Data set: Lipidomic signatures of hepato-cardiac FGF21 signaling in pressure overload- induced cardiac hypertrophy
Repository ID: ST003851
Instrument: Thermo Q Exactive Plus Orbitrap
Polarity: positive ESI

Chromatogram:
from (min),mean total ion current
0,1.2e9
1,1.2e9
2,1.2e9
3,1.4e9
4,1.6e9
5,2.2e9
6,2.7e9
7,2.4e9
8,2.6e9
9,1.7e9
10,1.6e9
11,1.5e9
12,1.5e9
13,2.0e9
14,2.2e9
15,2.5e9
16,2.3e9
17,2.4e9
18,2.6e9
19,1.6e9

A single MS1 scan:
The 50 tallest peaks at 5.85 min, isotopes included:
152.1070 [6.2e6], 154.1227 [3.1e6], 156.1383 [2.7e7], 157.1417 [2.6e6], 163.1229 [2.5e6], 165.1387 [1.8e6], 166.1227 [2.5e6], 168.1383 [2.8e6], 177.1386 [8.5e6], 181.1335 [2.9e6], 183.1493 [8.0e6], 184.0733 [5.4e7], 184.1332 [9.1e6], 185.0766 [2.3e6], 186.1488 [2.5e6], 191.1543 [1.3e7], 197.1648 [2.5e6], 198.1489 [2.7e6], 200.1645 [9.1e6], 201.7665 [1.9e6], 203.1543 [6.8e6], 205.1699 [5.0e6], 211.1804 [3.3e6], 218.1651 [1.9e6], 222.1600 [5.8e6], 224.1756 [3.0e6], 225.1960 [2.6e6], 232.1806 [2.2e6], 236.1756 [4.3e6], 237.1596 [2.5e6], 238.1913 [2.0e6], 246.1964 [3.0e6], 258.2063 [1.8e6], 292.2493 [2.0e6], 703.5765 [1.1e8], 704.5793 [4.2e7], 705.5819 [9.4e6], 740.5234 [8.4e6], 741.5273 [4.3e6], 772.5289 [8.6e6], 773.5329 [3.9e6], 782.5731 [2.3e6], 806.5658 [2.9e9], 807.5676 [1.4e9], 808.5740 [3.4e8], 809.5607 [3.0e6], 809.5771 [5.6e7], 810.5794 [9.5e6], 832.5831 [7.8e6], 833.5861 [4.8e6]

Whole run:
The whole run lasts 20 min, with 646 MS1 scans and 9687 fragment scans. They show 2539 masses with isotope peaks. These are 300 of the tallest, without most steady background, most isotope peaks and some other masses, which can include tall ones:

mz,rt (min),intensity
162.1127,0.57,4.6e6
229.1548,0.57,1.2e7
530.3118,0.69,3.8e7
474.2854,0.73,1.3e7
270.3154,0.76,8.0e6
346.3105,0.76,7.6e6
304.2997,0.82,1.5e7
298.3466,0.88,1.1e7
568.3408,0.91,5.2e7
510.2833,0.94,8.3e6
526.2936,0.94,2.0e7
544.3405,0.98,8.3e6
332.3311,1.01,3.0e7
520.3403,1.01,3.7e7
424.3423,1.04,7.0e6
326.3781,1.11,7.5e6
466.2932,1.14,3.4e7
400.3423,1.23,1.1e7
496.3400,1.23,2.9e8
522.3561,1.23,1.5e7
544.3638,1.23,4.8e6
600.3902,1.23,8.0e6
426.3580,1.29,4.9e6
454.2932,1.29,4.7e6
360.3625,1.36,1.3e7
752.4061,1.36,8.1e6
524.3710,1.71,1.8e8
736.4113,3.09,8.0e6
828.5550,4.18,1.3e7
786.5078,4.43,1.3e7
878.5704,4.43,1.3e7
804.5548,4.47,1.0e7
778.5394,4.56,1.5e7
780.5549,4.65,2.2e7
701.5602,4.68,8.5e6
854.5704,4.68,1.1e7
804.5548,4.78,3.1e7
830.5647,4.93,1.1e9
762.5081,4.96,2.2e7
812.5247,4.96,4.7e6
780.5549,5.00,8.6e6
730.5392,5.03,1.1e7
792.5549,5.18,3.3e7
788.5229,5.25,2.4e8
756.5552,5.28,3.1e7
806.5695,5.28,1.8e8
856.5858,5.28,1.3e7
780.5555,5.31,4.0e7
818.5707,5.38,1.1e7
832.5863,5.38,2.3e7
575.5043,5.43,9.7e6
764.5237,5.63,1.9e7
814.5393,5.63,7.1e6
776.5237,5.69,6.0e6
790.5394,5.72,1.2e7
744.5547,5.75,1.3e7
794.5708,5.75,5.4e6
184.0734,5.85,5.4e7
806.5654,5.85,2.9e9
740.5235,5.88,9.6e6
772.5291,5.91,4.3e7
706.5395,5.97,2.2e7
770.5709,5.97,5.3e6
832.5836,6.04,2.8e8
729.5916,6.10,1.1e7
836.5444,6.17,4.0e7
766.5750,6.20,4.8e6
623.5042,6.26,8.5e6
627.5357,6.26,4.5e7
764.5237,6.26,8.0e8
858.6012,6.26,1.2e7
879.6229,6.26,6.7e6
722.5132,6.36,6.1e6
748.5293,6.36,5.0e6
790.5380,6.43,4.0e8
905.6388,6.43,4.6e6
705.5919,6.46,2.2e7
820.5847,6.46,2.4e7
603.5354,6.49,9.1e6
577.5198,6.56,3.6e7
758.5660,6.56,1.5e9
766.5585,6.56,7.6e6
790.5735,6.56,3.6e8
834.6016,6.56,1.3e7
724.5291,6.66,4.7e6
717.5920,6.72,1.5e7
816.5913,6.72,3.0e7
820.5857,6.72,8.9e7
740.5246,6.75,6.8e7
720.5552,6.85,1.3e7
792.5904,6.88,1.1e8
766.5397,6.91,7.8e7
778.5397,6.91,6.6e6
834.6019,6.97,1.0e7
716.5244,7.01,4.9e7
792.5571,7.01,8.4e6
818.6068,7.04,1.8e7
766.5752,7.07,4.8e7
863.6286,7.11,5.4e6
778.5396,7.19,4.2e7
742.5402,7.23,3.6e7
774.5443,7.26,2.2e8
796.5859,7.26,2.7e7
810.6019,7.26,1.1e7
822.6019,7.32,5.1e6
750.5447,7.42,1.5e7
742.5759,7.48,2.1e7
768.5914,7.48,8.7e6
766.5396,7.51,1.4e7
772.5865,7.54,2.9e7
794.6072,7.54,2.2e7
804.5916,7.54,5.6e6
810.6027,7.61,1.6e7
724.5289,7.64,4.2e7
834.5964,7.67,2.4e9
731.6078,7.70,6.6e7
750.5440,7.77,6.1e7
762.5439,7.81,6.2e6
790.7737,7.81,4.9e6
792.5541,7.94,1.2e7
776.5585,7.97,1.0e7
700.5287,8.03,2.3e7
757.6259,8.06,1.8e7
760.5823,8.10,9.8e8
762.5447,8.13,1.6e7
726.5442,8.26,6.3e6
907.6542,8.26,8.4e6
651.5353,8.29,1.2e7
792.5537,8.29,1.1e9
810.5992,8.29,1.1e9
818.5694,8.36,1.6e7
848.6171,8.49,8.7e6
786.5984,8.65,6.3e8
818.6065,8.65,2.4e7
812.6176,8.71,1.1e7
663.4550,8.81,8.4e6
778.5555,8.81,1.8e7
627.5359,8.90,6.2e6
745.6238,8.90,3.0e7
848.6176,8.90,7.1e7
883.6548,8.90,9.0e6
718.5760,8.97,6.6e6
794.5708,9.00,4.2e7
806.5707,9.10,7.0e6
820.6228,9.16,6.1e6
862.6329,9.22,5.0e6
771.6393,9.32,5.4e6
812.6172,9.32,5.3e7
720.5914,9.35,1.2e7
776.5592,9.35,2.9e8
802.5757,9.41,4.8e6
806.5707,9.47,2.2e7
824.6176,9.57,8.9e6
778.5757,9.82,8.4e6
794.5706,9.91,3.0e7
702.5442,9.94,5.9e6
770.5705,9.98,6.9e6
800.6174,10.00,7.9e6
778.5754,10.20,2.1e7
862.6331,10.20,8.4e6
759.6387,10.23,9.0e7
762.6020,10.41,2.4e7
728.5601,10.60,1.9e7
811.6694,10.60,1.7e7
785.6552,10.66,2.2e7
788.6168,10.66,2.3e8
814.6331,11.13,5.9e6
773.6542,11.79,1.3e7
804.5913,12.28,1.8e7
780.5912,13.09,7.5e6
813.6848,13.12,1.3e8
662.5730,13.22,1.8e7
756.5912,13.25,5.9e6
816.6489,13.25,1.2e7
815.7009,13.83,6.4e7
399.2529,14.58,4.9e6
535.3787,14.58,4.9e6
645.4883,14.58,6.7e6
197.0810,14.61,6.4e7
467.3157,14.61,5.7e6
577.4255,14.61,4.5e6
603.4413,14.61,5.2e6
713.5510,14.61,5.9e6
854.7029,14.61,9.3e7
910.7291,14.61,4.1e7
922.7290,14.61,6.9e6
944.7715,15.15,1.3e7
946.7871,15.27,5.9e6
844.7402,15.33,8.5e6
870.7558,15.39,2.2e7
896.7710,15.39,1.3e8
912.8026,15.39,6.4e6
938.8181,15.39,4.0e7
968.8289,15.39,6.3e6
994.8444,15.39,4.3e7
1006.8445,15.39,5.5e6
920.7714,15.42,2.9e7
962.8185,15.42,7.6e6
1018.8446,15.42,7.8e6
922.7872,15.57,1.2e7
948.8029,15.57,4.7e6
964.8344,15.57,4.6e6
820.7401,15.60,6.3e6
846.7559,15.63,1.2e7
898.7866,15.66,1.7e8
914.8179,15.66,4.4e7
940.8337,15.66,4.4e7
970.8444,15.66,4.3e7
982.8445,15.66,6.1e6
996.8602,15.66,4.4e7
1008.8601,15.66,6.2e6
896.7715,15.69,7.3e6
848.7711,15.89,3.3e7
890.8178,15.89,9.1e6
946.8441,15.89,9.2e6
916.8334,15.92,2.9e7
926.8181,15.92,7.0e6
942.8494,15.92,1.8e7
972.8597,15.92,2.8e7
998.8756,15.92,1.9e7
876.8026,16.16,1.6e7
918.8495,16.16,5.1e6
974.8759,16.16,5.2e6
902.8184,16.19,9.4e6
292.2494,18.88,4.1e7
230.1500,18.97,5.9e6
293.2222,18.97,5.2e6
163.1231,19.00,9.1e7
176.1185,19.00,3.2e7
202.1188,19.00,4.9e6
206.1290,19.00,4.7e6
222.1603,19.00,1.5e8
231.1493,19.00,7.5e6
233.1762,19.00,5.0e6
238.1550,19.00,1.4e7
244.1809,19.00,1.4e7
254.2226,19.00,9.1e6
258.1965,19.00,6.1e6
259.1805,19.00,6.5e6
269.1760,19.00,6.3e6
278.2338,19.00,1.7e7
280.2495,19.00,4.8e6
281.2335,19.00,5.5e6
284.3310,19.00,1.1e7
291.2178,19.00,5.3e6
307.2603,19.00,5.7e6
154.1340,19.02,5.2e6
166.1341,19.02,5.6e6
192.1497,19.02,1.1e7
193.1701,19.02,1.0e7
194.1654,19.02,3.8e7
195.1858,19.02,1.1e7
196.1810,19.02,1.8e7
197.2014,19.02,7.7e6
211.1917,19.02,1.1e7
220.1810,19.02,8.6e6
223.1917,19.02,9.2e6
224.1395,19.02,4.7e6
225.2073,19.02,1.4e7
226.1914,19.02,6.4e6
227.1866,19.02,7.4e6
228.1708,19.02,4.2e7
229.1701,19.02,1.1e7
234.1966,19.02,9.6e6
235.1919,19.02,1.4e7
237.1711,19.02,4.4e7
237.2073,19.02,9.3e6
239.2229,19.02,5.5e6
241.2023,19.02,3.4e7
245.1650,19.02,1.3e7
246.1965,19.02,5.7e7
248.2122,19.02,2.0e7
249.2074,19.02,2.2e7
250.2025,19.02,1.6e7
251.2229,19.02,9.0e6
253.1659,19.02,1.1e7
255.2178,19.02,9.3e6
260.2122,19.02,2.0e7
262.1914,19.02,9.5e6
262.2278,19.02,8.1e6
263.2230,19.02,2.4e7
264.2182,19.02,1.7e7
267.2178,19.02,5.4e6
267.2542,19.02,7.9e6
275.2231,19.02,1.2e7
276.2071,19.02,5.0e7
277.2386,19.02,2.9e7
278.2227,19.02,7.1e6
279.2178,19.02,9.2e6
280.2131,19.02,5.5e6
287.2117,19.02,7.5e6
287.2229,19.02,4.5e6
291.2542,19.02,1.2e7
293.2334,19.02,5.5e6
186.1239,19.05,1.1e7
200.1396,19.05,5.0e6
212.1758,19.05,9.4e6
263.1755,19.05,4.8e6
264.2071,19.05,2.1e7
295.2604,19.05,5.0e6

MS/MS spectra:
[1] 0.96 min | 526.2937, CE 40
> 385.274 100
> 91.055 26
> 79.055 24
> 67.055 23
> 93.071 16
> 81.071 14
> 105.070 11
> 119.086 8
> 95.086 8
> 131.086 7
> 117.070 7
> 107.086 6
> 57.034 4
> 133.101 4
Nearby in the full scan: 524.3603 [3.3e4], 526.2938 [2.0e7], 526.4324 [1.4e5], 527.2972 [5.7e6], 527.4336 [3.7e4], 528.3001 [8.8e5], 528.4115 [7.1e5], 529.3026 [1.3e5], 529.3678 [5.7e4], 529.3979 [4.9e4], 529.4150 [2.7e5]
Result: Fragments are those of a lysophosphatidylethanolamine. Mass fits LPE 22:6, C27H44NO7P, as [M+H]+.
Fragment ions:
  133.101: C10H13+
  131.086: C10H11+
  119.086: C9H11+
  117.070: C9H9+
  107.086: C8H11+
  105.070: C8H9+
  95.086: C7H11+
  93.071: C7H9+
  91.055: C7H7+
  81.071: C6H9+
  79.055: C6H7+
  67.055: C5H7+
  57.034: C3H5O+

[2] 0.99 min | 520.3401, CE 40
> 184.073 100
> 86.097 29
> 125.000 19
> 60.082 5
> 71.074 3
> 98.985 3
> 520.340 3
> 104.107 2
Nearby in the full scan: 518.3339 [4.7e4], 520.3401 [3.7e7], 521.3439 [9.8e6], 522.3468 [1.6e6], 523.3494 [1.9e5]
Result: Lipid: LPC 18:2 (C26H50NO7P, [M+H]+).
Fragment ions:
  520.340: precursor
  184.073: C5H15NO4P+
  125.000: C2H6O4P+
  86.097: C5H12N+
  60.082: C3H10N+

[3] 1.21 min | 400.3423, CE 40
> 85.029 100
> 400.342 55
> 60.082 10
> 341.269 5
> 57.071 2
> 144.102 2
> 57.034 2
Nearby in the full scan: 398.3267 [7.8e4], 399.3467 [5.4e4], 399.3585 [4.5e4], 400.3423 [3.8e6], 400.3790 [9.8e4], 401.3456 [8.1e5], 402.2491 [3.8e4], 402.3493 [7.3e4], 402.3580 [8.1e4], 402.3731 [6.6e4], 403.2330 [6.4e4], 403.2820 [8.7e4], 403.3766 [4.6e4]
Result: [M]+ of CAR 16:0, C23H46NO4; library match, given at the level the spectrum supports. Class: acylcarnitine.
Fragment ions:
  400.342: precursor
  144.102: C7H14NO2+
  85.029: C4H5O2+
  60.082: C3H10N+
  57.071: C4H9+
  57.034: C3H5O+

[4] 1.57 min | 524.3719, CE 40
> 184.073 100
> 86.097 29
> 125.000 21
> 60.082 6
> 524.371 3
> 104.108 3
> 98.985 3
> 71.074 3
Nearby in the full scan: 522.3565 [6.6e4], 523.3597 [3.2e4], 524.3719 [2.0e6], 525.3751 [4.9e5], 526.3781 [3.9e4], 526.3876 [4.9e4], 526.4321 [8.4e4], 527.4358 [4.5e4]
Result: Lipid: LPC 18:0 (C26H54NO7P, [M+H]+).
Fragment ions:
  524.371: precursor
  184.073: C5H15NO4P+
  125.000: C2H6O4P+
  86.097: C5H12N+
  60.082: C3H10N+

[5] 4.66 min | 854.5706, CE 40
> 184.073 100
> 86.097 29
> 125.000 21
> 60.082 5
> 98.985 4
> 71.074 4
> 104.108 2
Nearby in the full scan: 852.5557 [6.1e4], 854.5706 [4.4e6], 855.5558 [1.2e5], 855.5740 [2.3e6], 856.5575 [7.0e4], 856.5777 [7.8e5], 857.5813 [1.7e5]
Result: Lipid: PC 42:10 (C50H80NO8P, [M+H]+).
Fragment ions:
  184.073: C5H15NO4P+
  125.000: C2H6O4P+
  98.985: H4O4P+
  86.097: C5H12N+
  60.082: C3H10N+

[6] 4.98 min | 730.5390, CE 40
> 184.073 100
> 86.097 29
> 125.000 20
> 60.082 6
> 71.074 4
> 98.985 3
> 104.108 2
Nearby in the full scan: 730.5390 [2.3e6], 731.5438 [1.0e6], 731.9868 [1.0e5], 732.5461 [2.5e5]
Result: Lipid: PC 32:2 (C40H76NO8P, [M+H]+).
Fragment ions:
  184.073: C5H15NO4P+
  125.000: C2H6O4P+
  86.097: C5H12N+
  60.082: C3H10N+

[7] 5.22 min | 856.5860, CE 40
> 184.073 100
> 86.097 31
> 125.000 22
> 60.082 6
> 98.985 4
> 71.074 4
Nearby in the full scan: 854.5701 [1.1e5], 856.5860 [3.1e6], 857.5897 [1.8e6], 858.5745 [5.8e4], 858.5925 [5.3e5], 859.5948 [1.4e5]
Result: PC 42:9, C50H82NO8P, [M+H]+; phosphatidylcholine by its class-specific fragments. Sum composition; the individual chains are not resolved.
Fragment ions:
  184.073: C5H15NO4P+
  125.000: C2H6O4P+
  98.985: H4O4P+
  86.097: C5H12N+
  60.082: C3H10N+

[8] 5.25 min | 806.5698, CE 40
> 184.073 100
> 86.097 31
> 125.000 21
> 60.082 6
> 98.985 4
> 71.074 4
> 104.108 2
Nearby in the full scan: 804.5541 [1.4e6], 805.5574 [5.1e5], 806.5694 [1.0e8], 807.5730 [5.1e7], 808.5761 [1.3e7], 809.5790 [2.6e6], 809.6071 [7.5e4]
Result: phosphatidylcholine; PC 38:6; C46H80NO8P; [M+H]+.
Fragment ions:
  184.073: C5H15NO4P+
  125.000: C2H6O4P+
  98.985: H4O4P+
  86.097: C5H12N+
  60.082: C3H10N+

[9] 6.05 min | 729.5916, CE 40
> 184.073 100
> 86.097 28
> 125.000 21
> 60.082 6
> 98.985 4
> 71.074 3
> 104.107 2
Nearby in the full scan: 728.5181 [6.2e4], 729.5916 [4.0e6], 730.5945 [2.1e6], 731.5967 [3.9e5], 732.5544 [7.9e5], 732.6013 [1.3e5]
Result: [M+H]+ of SM 36:2;O2, C41H81N2O6P (rule-based lipid annotation).
Fragment ions:
  184.073: C5H15NO4P+
  125.000: C2H6O4P+
  86.097: C5H12N+
  60.082: C3H10N+

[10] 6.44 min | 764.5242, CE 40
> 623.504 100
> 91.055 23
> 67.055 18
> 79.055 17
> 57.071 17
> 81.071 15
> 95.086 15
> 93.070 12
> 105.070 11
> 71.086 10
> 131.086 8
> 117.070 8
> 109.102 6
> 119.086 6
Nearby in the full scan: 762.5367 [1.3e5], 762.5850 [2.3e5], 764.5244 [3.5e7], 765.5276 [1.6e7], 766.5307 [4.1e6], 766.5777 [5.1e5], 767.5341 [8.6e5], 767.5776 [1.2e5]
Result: Level 3: PE 38:6 | C43H74NO8P | [M+H]+. Only the total of carbons and double bonds is known.
Fragment ions:
  131.086: C10H11+
  119.086: C9H11+
  117.070: C9H9+
  109.102: C8H13+
  105.070: C8H9+
  95.086: C7H11+
  93.070: C7H9+
  91.055: C7H7+
  81.071: C6H9+
  79.055: C6H7+
  71.086: C5H11+
  67.055: C5H7+
  57.071: C4H9+

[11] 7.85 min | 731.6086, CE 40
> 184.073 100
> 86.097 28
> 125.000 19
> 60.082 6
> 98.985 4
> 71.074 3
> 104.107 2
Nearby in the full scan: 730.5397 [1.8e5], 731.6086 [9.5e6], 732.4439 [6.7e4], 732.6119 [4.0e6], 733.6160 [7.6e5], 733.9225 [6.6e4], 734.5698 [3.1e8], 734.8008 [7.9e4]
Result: sphingomyelin; SM 36:1;O2; C41H83N2O6P; [M+H]+.
Fragment ions:
  125.000: C2H6O4P+
  86.097: C5H12N+
  60.082: C3H10N+

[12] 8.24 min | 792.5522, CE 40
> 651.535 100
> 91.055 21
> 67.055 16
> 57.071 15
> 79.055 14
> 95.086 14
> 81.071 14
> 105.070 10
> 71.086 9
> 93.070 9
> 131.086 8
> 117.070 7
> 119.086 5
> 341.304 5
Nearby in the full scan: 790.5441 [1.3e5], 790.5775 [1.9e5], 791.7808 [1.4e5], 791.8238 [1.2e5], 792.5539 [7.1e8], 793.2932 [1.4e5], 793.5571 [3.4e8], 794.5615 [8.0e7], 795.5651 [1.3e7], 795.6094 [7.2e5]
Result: Level 3: PE 40:6 | C45H78NO8P | [M+H]+.
Fragment ions:
  131.086: C10H11+
  119.086: C9H11+
  117.070: C9H9+
  105.070: C8H9+
  95.086: C7H11+
  93.070: C7H9+
  91.055: C7H7+
  81.071: C6H9+
  79.055: C6H7+
  71.086: C5H11+
  67.055: C5H7+
  57.071: C4H9+

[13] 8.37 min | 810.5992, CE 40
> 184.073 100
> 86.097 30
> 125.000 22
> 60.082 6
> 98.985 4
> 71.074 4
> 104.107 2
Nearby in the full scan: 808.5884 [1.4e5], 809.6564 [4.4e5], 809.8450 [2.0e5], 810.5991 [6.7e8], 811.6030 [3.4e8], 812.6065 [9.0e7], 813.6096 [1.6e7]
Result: Fragments are those of a phosphatidylcholine. Mass fits PC 38:4, C46H84NO8P, as [M+H]+. Sum composition; the individual chains are not resolved.
Fragment ions:
  184.073: C5H15NO4P+
  125.000: C2H6O4P+
  86.097: C5H12N+
  60.082: C3H10N+

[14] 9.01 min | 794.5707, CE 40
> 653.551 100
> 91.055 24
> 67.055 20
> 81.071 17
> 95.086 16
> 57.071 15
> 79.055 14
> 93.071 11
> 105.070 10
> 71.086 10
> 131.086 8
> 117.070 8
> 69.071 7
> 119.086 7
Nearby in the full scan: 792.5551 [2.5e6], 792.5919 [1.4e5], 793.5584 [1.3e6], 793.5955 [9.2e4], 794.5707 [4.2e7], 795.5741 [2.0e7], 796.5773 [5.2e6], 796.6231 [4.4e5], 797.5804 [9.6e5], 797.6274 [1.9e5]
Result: [M+H]+ of PE 40:5, C45H80NO8P (rule-based lipid annotation).
Fragment ions:
  131.086: C10H11+
  119.086: C9H11+
  117.070: C9H9+
  105.070: C8H9+
  95.086: C7H11+
  93.071: C7H9+
  91.055: C7H7+
  81.071: C6H9+
  79.055: C6H7+
  71.086: C5H11+
  69.071: C5H9+
  67.055: C5H7+
  57.071: C4H9+

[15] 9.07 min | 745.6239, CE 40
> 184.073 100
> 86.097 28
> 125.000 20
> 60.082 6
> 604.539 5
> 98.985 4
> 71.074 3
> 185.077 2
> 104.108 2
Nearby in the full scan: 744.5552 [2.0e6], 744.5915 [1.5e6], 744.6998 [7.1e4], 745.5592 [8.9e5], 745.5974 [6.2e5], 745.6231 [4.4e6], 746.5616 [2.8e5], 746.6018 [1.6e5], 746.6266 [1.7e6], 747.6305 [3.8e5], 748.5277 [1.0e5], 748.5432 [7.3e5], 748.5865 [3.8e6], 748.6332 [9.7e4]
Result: SM 37:1;O2, C42H85N2O6P, [M+H]+; sphingomyelin by its class-specific fragments.
Fragment ions:
  184.073: C5H15NO4P+
  125.000: C2H6O4P+
  86.097: C5H12N+
  60.082: C3H10N+

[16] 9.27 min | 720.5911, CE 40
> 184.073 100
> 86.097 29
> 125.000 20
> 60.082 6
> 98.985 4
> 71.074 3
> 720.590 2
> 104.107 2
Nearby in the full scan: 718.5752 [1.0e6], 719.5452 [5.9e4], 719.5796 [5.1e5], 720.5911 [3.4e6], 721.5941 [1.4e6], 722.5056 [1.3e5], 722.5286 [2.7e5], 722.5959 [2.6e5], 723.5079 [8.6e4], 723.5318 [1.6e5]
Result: Level 3: PC O-32:0 | C40H82NO7P | [M+H]+. Sum composition; the individual chains are not resolved.
Fragment ions:
  720.590: precursor
  125.000: C2H6O4P+
  86.097: C5H12N+
  60.082: C3H10N+

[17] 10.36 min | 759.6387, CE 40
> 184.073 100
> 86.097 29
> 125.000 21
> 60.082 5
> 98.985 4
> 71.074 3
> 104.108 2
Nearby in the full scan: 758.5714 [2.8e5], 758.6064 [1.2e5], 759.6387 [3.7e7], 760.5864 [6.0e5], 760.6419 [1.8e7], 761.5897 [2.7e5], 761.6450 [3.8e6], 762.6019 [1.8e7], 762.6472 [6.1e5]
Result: sphingomyelin; SM 38:1;O2; C43H87N2O6P; [M+H]+.
Fragment ions:
  184.073: C5H15NO4P+
  125.000: C2H6O4P+
  86.097: C5H12N+
  60.082: C3H10N+

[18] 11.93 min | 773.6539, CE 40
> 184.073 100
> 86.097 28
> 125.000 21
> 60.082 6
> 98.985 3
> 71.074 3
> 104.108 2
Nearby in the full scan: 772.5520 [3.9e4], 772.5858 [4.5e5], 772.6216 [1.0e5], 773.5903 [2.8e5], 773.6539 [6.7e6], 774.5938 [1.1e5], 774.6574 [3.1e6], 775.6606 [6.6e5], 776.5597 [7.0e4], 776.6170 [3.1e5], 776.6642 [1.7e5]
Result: Lipid: SM 39:1;O2 (C44H89N2O6P, [M+H]+). Only the total of carbons and double bonds is known.
Fragment ions:
  184.073: C5H15NO4P+
  125.000: C2H6O4P+
  86.097: C5H12N+
  60.082: C3H10N+

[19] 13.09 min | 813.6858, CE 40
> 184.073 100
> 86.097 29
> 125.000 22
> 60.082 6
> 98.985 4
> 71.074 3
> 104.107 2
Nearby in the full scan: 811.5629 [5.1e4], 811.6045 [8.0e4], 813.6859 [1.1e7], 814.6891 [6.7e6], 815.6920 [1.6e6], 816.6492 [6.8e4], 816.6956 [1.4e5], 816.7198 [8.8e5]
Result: Level 3: SM 42:2;O2 | C47H93N2O6P | [M+H]+.
Fragment ions:
  125.000: C2H6O4P+
  86.097: C5H12N+
  60.082: C3H10N+

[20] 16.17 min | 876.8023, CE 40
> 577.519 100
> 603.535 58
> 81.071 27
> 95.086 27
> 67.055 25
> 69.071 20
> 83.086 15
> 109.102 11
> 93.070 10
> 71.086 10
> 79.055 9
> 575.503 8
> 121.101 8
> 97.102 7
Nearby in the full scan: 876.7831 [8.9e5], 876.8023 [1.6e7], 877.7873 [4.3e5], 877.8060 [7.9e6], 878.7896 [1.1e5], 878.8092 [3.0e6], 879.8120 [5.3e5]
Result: triacylglycerol; TG 52:2; C55H102O6; [M+NH4]+. Only the total of carbons and double bonds is known.
Fragment ions:
  121.101: C9H13+
  109.102: C8H13+
  97.102: C7H13+
  95.086: C7H11+
  93.070: C7H9+
  83.086: C6H11+
  81.071: C6H9+
  79.055: C6H7+
  71.086: C5H11+
  69.071: C5H9+
  67.055: C5H7+

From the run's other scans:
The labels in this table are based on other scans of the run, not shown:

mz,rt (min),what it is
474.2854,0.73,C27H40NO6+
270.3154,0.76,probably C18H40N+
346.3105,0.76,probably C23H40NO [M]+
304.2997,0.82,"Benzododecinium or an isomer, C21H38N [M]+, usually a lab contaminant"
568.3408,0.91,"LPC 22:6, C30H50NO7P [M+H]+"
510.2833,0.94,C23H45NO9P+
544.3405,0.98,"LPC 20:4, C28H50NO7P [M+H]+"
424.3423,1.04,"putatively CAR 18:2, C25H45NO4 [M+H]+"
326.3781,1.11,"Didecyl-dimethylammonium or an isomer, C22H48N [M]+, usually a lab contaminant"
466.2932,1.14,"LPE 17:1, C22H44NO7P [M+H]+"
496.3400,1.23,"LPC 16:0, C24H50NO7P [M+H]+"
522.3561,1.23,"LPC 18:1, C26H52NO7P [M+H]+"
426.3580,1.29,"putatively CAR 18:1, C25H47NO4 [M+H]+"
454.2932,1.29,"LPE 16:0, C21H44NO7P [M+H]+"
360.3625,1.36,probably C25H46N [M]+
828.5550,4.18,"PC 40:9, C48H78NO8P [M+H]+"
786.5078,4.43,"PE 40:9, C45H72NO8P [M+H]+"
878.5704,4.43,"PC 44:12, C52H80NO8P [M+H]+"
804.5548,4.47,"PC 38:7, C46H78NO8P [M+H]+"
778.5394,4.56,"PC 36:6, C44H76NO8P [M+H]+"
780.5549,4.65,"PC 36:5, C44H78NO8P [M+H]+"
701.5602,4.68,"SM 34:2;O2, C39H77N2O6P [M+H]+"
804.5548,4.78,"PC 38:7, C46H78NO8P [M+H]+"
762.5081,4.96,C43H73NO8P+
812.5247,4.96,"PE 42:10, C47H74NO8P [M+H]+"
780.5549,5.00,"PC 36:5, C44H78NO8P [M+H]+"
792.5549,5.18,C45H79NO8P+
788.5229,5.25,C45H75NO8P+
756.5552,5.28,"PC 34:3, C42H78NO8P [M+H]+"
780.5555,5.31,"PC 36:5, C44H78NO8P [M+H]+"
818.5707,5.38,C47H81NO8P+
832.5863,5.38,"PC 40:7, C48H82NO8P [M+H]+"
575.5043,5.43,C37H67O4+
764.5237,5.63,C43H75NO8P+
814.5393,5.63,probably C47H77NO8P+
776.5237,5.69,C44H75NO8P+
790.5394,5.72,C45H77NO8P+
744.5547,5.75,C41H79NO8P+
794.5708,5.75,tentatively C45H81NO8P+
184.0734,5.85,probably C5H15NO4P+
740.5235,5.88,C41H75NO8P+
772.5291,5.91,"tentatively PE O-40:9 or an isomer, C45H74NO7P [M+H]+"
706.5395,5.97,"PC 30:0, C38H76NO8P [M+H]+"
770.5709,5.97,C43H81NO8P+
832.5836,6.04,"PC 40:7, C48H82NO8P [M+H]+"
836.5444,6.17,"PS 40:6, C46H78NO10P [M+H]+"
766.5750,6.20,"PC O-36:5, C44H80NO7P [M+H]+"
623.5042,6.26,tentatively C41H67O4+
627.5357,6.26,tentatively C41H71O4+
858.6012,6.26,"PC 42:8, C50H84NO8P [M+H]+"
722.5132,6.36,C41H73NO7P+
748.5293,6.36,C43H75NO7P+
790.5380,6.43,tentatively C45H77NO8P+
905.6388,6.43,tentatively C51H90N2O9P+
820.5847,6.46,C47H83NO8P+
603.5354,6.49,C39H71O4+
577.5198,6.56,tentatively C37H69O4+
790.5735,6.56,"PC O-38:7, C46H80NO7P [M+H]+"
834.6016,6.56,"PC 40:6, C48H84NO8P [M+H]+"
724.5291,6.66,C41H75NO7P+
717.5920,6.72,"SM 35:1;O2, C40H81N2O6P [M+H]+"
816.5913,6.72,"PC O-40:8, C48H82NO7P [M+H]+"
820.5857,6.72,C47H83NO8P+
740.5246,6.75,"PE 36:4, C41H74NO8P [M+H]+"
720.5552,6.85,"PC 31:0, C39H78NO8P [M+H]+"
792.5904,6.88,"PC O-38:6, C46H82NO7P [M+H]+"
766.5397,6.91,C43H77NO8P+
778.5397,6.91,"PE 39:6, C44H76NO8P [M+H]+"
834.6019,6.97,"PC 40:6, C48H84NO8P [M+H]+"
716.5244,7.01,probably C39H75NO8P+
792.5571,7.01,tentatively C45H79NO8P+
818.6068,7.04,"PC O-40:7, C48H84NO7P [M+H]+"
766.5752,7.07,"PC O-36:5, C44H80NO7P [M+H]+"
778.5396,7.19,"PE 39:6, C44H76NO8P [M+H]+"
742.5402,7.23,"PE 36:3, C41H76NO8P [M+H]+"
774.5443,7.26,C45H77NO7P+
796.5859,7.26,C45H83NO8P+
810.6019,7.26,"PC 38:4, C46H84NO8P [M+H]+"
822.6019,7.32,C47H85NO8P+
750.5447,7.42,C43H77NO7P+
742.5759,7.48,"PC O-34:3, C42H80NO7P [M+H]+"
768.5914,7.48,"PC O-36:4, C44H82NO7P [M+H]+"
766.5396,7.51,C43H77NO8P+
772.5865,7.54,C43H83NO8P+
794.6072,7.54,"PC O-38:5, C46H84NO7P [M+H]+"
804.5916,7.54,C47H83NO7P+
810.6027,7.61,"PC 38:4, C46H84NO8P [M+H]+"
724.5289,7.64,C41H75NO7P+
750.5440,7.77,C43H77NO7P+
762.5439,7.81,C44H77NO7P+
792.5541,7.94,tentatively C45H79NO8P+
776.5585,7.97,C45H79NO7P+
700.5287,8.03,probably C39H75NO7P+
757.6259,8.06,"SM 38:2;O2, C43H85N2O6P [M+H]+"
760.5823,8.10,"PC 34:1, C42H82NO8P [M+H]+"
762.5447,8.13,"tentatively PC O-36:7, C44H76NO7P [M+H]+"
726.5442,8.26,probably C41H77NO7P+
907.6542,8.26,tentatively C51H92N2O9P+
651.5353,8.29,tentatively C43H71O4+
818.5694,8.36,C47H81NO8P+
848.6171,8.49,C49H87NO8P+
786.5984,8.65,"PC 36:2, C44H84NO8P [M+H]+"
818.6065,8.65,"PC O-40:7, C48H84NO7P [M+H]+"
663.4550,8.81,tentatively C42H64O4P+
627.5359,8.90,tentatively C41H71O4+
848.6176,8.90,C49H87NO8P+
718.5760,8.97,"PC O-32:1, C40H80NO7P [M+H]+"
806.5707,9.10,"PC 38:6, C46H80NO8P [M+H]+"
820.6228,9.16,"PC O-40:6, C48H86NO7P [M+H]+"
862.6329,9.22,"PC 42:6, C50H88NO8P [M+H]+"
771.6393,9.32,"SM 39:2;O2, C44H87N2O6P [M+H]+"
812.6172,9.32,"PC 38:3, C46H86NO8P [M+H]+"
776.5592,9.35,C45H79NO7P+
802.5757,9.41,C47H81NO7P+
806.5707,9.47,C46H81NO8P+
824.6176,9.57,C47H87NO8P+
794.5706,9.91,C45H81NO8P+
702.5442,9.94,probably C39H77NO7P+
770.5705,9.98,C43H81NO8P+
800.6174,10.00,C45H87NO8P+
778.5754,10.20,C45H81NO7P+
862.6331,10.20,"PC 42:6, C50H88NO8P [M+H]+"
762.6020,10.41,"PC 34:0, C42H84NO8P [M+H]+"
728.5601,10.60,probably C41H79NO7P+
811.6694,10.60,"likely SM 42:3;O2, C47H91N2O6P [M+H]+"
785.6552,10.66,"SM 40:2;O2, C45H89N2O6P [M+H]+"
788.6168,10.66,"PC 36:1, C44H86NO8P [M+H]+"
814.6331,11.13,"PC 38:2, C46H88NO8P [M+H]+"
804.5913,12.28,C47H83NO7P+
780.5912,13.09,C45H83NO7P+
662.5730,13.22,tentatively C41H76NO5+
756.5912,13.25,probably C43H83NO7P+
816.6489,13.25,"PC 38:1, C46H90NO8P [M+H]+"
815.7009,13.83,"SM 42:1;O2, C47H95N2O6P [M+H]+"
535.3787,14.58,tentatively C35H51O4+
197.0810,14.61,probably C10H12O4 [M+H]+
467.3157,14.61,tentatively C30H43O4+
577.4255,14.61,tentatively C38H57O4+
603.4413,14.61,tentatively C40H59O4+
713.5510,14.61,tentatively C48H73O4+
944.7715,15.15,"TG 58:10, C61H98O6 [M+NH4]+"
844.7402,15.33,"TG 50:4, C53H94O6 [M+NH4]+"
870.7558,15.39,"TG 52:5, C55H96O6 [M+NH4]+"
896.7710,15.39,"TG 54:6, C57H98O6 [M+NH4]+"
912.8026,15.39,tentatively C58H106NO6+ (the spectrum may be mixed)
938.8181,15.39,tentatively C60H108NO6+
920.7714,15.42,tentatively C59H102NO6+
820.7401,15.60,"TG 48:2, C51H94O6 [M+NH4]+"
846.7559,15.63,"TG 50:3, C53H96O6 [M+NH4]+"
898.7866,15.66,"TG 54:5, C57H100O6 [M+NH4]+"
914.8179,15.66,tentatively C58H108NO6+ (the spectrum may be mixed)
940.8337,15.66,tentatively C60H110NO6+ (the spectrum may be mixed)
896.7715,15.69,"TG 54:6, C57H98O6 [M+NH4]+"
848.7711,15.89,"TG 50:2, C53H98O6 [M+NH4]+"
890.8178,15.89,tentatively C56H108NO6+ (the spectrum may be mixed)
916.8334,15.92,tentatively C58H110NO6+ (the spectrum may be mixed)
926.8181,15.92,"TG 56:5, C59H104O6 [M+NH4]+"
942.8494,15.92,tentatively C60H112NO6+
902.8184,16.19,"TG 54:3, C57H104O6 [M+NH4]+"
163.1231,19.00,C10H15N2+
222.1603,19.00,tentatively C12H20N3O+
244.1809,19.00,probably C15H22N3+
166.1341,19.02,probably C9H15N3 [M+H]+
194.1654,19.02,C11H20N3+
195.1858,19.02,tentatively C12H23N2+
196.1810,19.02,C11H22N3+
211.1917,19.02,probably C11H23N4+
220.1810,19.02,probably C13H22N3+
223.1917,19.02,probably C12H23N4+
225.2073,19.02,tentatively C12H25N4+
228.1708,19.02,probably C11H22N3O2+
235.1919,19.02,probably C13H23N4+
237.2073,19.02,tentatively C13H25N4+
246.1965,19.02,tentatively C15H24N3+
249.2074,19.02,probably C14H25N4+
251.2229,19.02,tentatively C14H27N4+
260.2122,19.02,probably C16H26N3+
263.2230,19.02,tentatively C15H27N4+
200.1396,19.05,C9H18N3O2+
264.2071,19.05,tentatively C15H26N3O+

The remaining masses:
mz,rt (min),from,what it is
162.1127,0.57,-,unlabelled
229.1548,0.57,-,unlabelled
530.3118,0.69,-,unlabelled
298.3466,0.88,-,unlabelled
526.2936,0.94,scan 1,"LPE 22:6, C27H44NO7P [M+H]+"
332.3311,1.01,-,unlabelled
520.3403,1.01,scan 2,"LPC 18:2, C26H50NO7P [M+H]+"
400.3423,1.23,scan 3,"putatively CAR 16:0, C23H46NO4 [M]+"
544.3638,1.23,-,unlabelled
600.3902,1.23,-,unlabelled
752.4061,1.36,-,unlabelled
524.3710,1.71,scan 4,"LPC 18:0, C26H54NO7P [M+H]+"
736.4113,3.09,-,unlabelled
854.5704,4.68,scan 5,"PC 42:10, C50H80NO8P [M+H]+"
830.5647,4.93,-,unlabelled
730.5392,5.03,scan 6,"PC 32:2, C40H76NO8P [M+H]+"
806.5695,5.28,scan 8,"PC 38:6, C46H80NO8P [M+H]+"
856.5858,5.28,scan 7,"PC 42:9, C50H82NO8P [M+H]+"
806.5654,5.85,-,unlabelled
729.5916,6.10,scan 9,"SM 36:2;O2, C41H81N2O6P [M+H]+"
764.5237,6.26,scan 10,"PE 38:6, C43H74NO8P [M+H]+"
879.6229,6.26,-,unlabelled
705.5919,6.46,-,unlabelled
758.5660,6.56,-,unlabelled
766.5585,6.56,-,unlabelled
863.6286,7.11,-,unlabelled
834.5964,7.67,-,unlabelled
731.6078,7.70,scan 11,"SM 36:1;O2, C41H83N2O6P [M+H]+"
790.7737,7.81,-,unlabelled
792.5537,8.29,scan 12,"PE 40:6, C45H78NO8P [M+H]+"
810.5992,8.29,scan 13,"PC 38:4, C46H84NO8P [M+H]+"
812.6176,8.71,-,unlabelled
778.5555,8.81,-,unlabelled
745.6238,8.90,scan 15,"SM 37:1;O2, C42H85N2O6P [M+H]+"
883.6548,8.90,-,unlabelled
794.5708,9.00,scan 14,"PE 40:5, C45H80NO8P [M+H]+"
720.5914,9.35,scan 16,"PC O-32:0, C40H82NO7P [M+H]+"
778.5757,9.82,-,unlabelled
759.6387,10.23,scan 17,"SM 38:1;O2, C43H87N2O6P [M+H]+"
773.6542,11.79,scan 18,"SM 39:1;O2, C44H89N2O6P [M+H]+"
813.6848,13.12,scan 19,"SM 42:2;O2, C47H93N2O6P [M+H]+"
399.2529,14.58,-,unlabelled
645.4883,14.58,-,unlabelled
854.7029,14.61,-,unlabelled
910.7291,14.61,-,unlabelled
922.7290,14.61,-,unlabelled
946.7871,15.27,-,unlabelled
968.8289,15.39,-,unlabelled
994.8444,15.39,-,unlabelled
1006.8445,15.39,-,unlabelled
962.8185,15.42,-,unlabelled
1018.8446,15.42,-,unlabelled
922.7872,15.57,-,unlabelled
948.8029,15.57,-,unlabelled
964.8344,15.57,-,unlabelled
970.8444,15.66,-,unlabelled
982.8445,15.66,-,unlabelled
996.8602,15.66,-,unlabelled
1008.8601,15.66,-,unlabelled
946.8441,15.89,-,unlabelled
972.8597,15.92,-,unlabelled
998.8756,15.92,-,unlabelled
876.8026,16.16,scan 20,"TG 52:2, C55H102O6 [M+NH4]+"
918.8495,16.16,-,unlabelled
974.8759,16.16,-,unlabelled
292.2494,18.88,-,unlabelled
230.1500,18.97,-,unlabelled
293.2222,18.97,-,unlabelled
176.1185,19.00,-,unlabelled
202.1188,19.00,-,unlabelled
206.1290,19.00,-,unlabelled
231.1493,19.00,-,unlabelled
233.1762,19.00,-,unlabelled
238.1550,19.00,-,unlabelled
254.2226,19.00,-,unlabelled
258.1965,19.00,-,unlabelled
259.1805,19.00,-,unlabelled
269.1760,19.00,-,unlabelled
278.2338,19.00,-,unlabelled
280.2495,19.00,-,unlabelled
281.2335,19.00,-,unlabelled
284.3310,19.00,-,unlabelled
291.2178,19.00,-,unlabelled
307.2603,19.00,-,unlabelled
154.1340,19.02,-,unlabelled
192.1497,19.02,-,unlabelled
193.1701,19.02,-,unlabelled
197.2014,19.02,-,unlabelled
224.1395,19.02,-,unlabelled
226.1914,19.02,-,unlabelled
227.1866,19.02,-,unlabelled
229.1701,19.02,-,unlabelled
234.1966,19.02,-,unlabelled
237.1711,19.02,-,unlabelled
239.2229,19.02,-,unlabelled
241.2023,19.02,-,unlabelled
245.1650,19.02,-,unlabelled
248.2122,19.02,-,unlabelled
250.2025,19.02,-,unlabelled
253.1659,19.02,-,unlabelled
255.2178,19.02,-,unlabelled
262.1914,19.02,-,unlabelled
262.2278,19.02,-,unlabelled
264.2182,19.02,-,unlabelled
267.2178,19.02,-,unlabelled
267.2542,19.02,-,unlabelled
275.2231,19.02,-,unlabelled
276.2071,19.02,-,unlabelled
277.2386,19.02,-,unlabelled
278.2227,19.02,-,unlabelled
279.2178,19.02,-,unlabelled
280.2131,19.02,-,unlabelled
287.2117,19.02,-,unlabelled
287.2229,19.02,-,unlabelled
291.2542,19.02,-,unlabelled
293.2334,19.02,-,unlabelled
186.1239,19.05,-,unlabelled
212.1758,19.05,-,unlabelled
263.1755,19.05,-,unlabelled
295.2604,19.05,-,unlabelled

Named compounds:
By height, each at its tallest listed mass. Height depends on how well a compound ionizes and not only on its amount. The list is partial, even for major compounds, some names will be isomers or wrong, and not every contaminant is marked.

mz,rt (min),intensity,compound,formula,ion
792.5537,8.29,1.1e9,PE 40:6,C45H78NO8P,[M+H]+
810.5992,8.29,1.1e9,PC 38:4,C46H84NO8P,[M+H]+
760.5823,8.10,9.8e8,PC 34:1,C42H82NO8P,[M+H]+
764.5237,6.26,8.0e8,PE 38:6,C43H74NO8P,[M+H]+
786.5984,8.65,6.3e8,PC 36:2,C44H84NO8P,[M+H]+
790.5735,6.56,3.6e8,PC O-38:7,C46H80NO7P,[M+H]+
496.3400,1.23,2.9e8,LPC 16:0,C24H50NO7P,[M+H]+
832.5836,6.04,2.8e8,PC 40:7,C48H82NO8P,[M+H]+
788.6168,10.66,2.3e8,PC 36:1,C44H86NO8P,[M+H]+
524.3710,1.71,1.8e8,LPC 18:0,C26H54NO7P,[M+H]+
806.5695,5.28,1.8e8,PC 38:6,C46H80NO8P,[M+H]+
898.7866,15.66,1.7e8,TG 54:5,C57H100O6,[M+NH4]+
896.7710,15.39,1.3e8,TG 54:6,C57H98O6,[M+NH4]+
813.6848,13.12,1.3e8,SM 42:2;O2,C47H93N2O6P,[M+H]+
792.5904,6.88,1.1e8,PC O-38:6,C46H82NO7P,[M+H]+
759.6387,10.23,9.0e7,SM 38:1;O2,C43H87N2O6P,[M+H]+
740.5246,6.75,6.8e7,PE 36:4,C41H74NO8P,[M+H]+
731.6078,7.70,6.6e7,SM 36:1;O2,C41H83N2O6P,[M+H]+
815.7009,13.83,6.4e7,SM 42:1;O2,C47H95N2O6P,[M+H]+
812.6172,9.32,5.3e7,PC 38:3,C46H86NO8P,[M+H]+
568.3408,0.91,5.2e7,LPC 22:6,C30H50NO7P,[M+H]+
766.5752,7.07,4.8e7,PC O-36:5,C44H80NO7P,[M+H]+
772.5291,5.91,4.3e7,tentatively PE O-40:9 or an isomer,C45H74NO7P,[M+H]+
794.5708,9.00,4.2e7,PE 40:5,C45H80NO8P,[M+H]+
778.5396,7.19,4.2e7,PE 39:6,C44H76NO8P,[M+H]+
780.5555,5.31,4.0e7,PC 36:5,C44H78NO8P,[M+H]+
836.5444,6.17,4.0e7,PS 40:6,C46H78NO10P,[M+H]+
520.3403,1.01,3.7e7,LPC 18:2,C26H50NO7P,[M+H]+
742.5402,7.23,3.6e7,PE 36:3,C41H76NO8P,[M+H]+
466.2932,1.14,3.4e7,LPE 17:1,C22H44NO7P,[M+H]+
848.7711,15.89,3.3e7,TG 50:2,C53H98O6,[M+NH4]+
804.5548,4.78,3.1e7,PC 38:7,C46H78NO8P,[M+H]+
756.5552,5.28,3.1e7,PC 34:3,C42H78NO8P,[M+H]+
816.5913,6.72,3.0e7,PC O-40:8,C48H82NO7P,[M+H]+
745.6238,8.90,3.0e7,SM 37:1;O2,C42H85N2O6P,[M+H]+
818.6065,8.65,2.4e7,PC O-40:7,C48H84NO7P,[M+H]+
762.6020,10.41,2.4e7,PC 34:0,C42H84NO8P,[M+H]+
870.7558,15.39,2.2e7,TG 52:5,C55H96O6,[M+NH4]+
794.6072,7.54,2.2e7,PC O-38:5,C46H84NO7P,[M+H]+
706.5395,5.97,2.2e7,PC 30:0,C38H76NO8P,[M+H]+
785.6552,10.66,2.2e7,SM 40:2;O2,C45H89N2O6P,[M+H]+
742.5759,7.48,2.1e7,PC O-34:3,C42H80NO7P,[M+H]+
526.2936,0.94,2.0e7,LPE 22:6,C27H44NO7P,[M+H]+
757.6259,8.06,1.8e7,SM 38:2;O2,C43H85N2O6P,[M+H]+
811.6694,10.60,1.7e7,likely SM 42:3;O2,C47H91N2O6P,[M+H]+
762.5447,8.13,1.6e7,tentatively PC O-36:7,C44H76NO7P,[M+H]+
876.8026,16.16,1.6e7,TG 52:2,C55H102O6,[M+NH4]+
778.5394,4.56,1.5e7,PC 36:6,C44H76NO8P,[M+H]+
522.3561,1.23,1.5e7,LPC 18:1,C26H52NO7P,[M+H]+
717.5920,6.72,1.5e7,SM 35:1;O2,C40H81N2O6P,[M+H]+
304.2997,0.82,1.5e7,"Benzododecinium or an isomer, usually a lab contaminant",C21H38N,[M]+
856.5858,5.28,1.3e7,PC 42:9,C50H82NO8P,[M+H]+
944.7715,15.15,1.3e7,TG 58:10,C61H98O6,[M+NH4]+
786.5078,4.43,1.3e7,PE 40:9,C45H72NO8P,[M+H]+
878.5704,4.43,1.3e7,PC 44:12,C52H80NO8P,[M+H]+
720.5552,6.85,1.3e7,PC 31:0,C39H78NO8P,[M+H]+
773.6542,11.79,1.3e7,SM 39:1;O2,C44H89N2O6P,[M+H]+
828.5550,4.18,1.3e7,PC 40:9,C48H78NO8P,[M+H]+
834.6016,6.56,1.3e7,PC 40:6,C48H84NO8P,[M+H]+
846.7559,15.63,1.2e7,TG 50:3,C53H96O6,[M+NH4]+
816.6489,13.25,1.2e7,PC 38:1,C46H90NO8P,[M+H]+
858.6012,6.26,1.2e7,PC 42:8,C50H84NO8P,[M+H]+
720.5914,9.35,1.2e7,PC O-32:0,C40H82NO7P,[M+H]+
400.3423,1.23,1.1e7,putatively CAR 16:0,C23H46NO4,[M]+
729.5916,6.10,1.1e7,SM 36:2;O2,C41H81N2O6P,[M+H]+
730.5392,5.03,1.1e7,PC 32:2,C40H76NO8P,[M+H]+
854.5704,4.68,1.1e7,PC 42:10,C50H80NO8P,[M+H]+
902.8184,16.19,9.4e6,TG 54:3,C57H104O6,[M+NH4]+
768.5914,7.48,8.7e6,PC O-36:4,C44H82NO7P,[M+H]+
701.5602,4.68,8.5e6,SM 34:2;O2,C39H77N2O6P,[M+H]+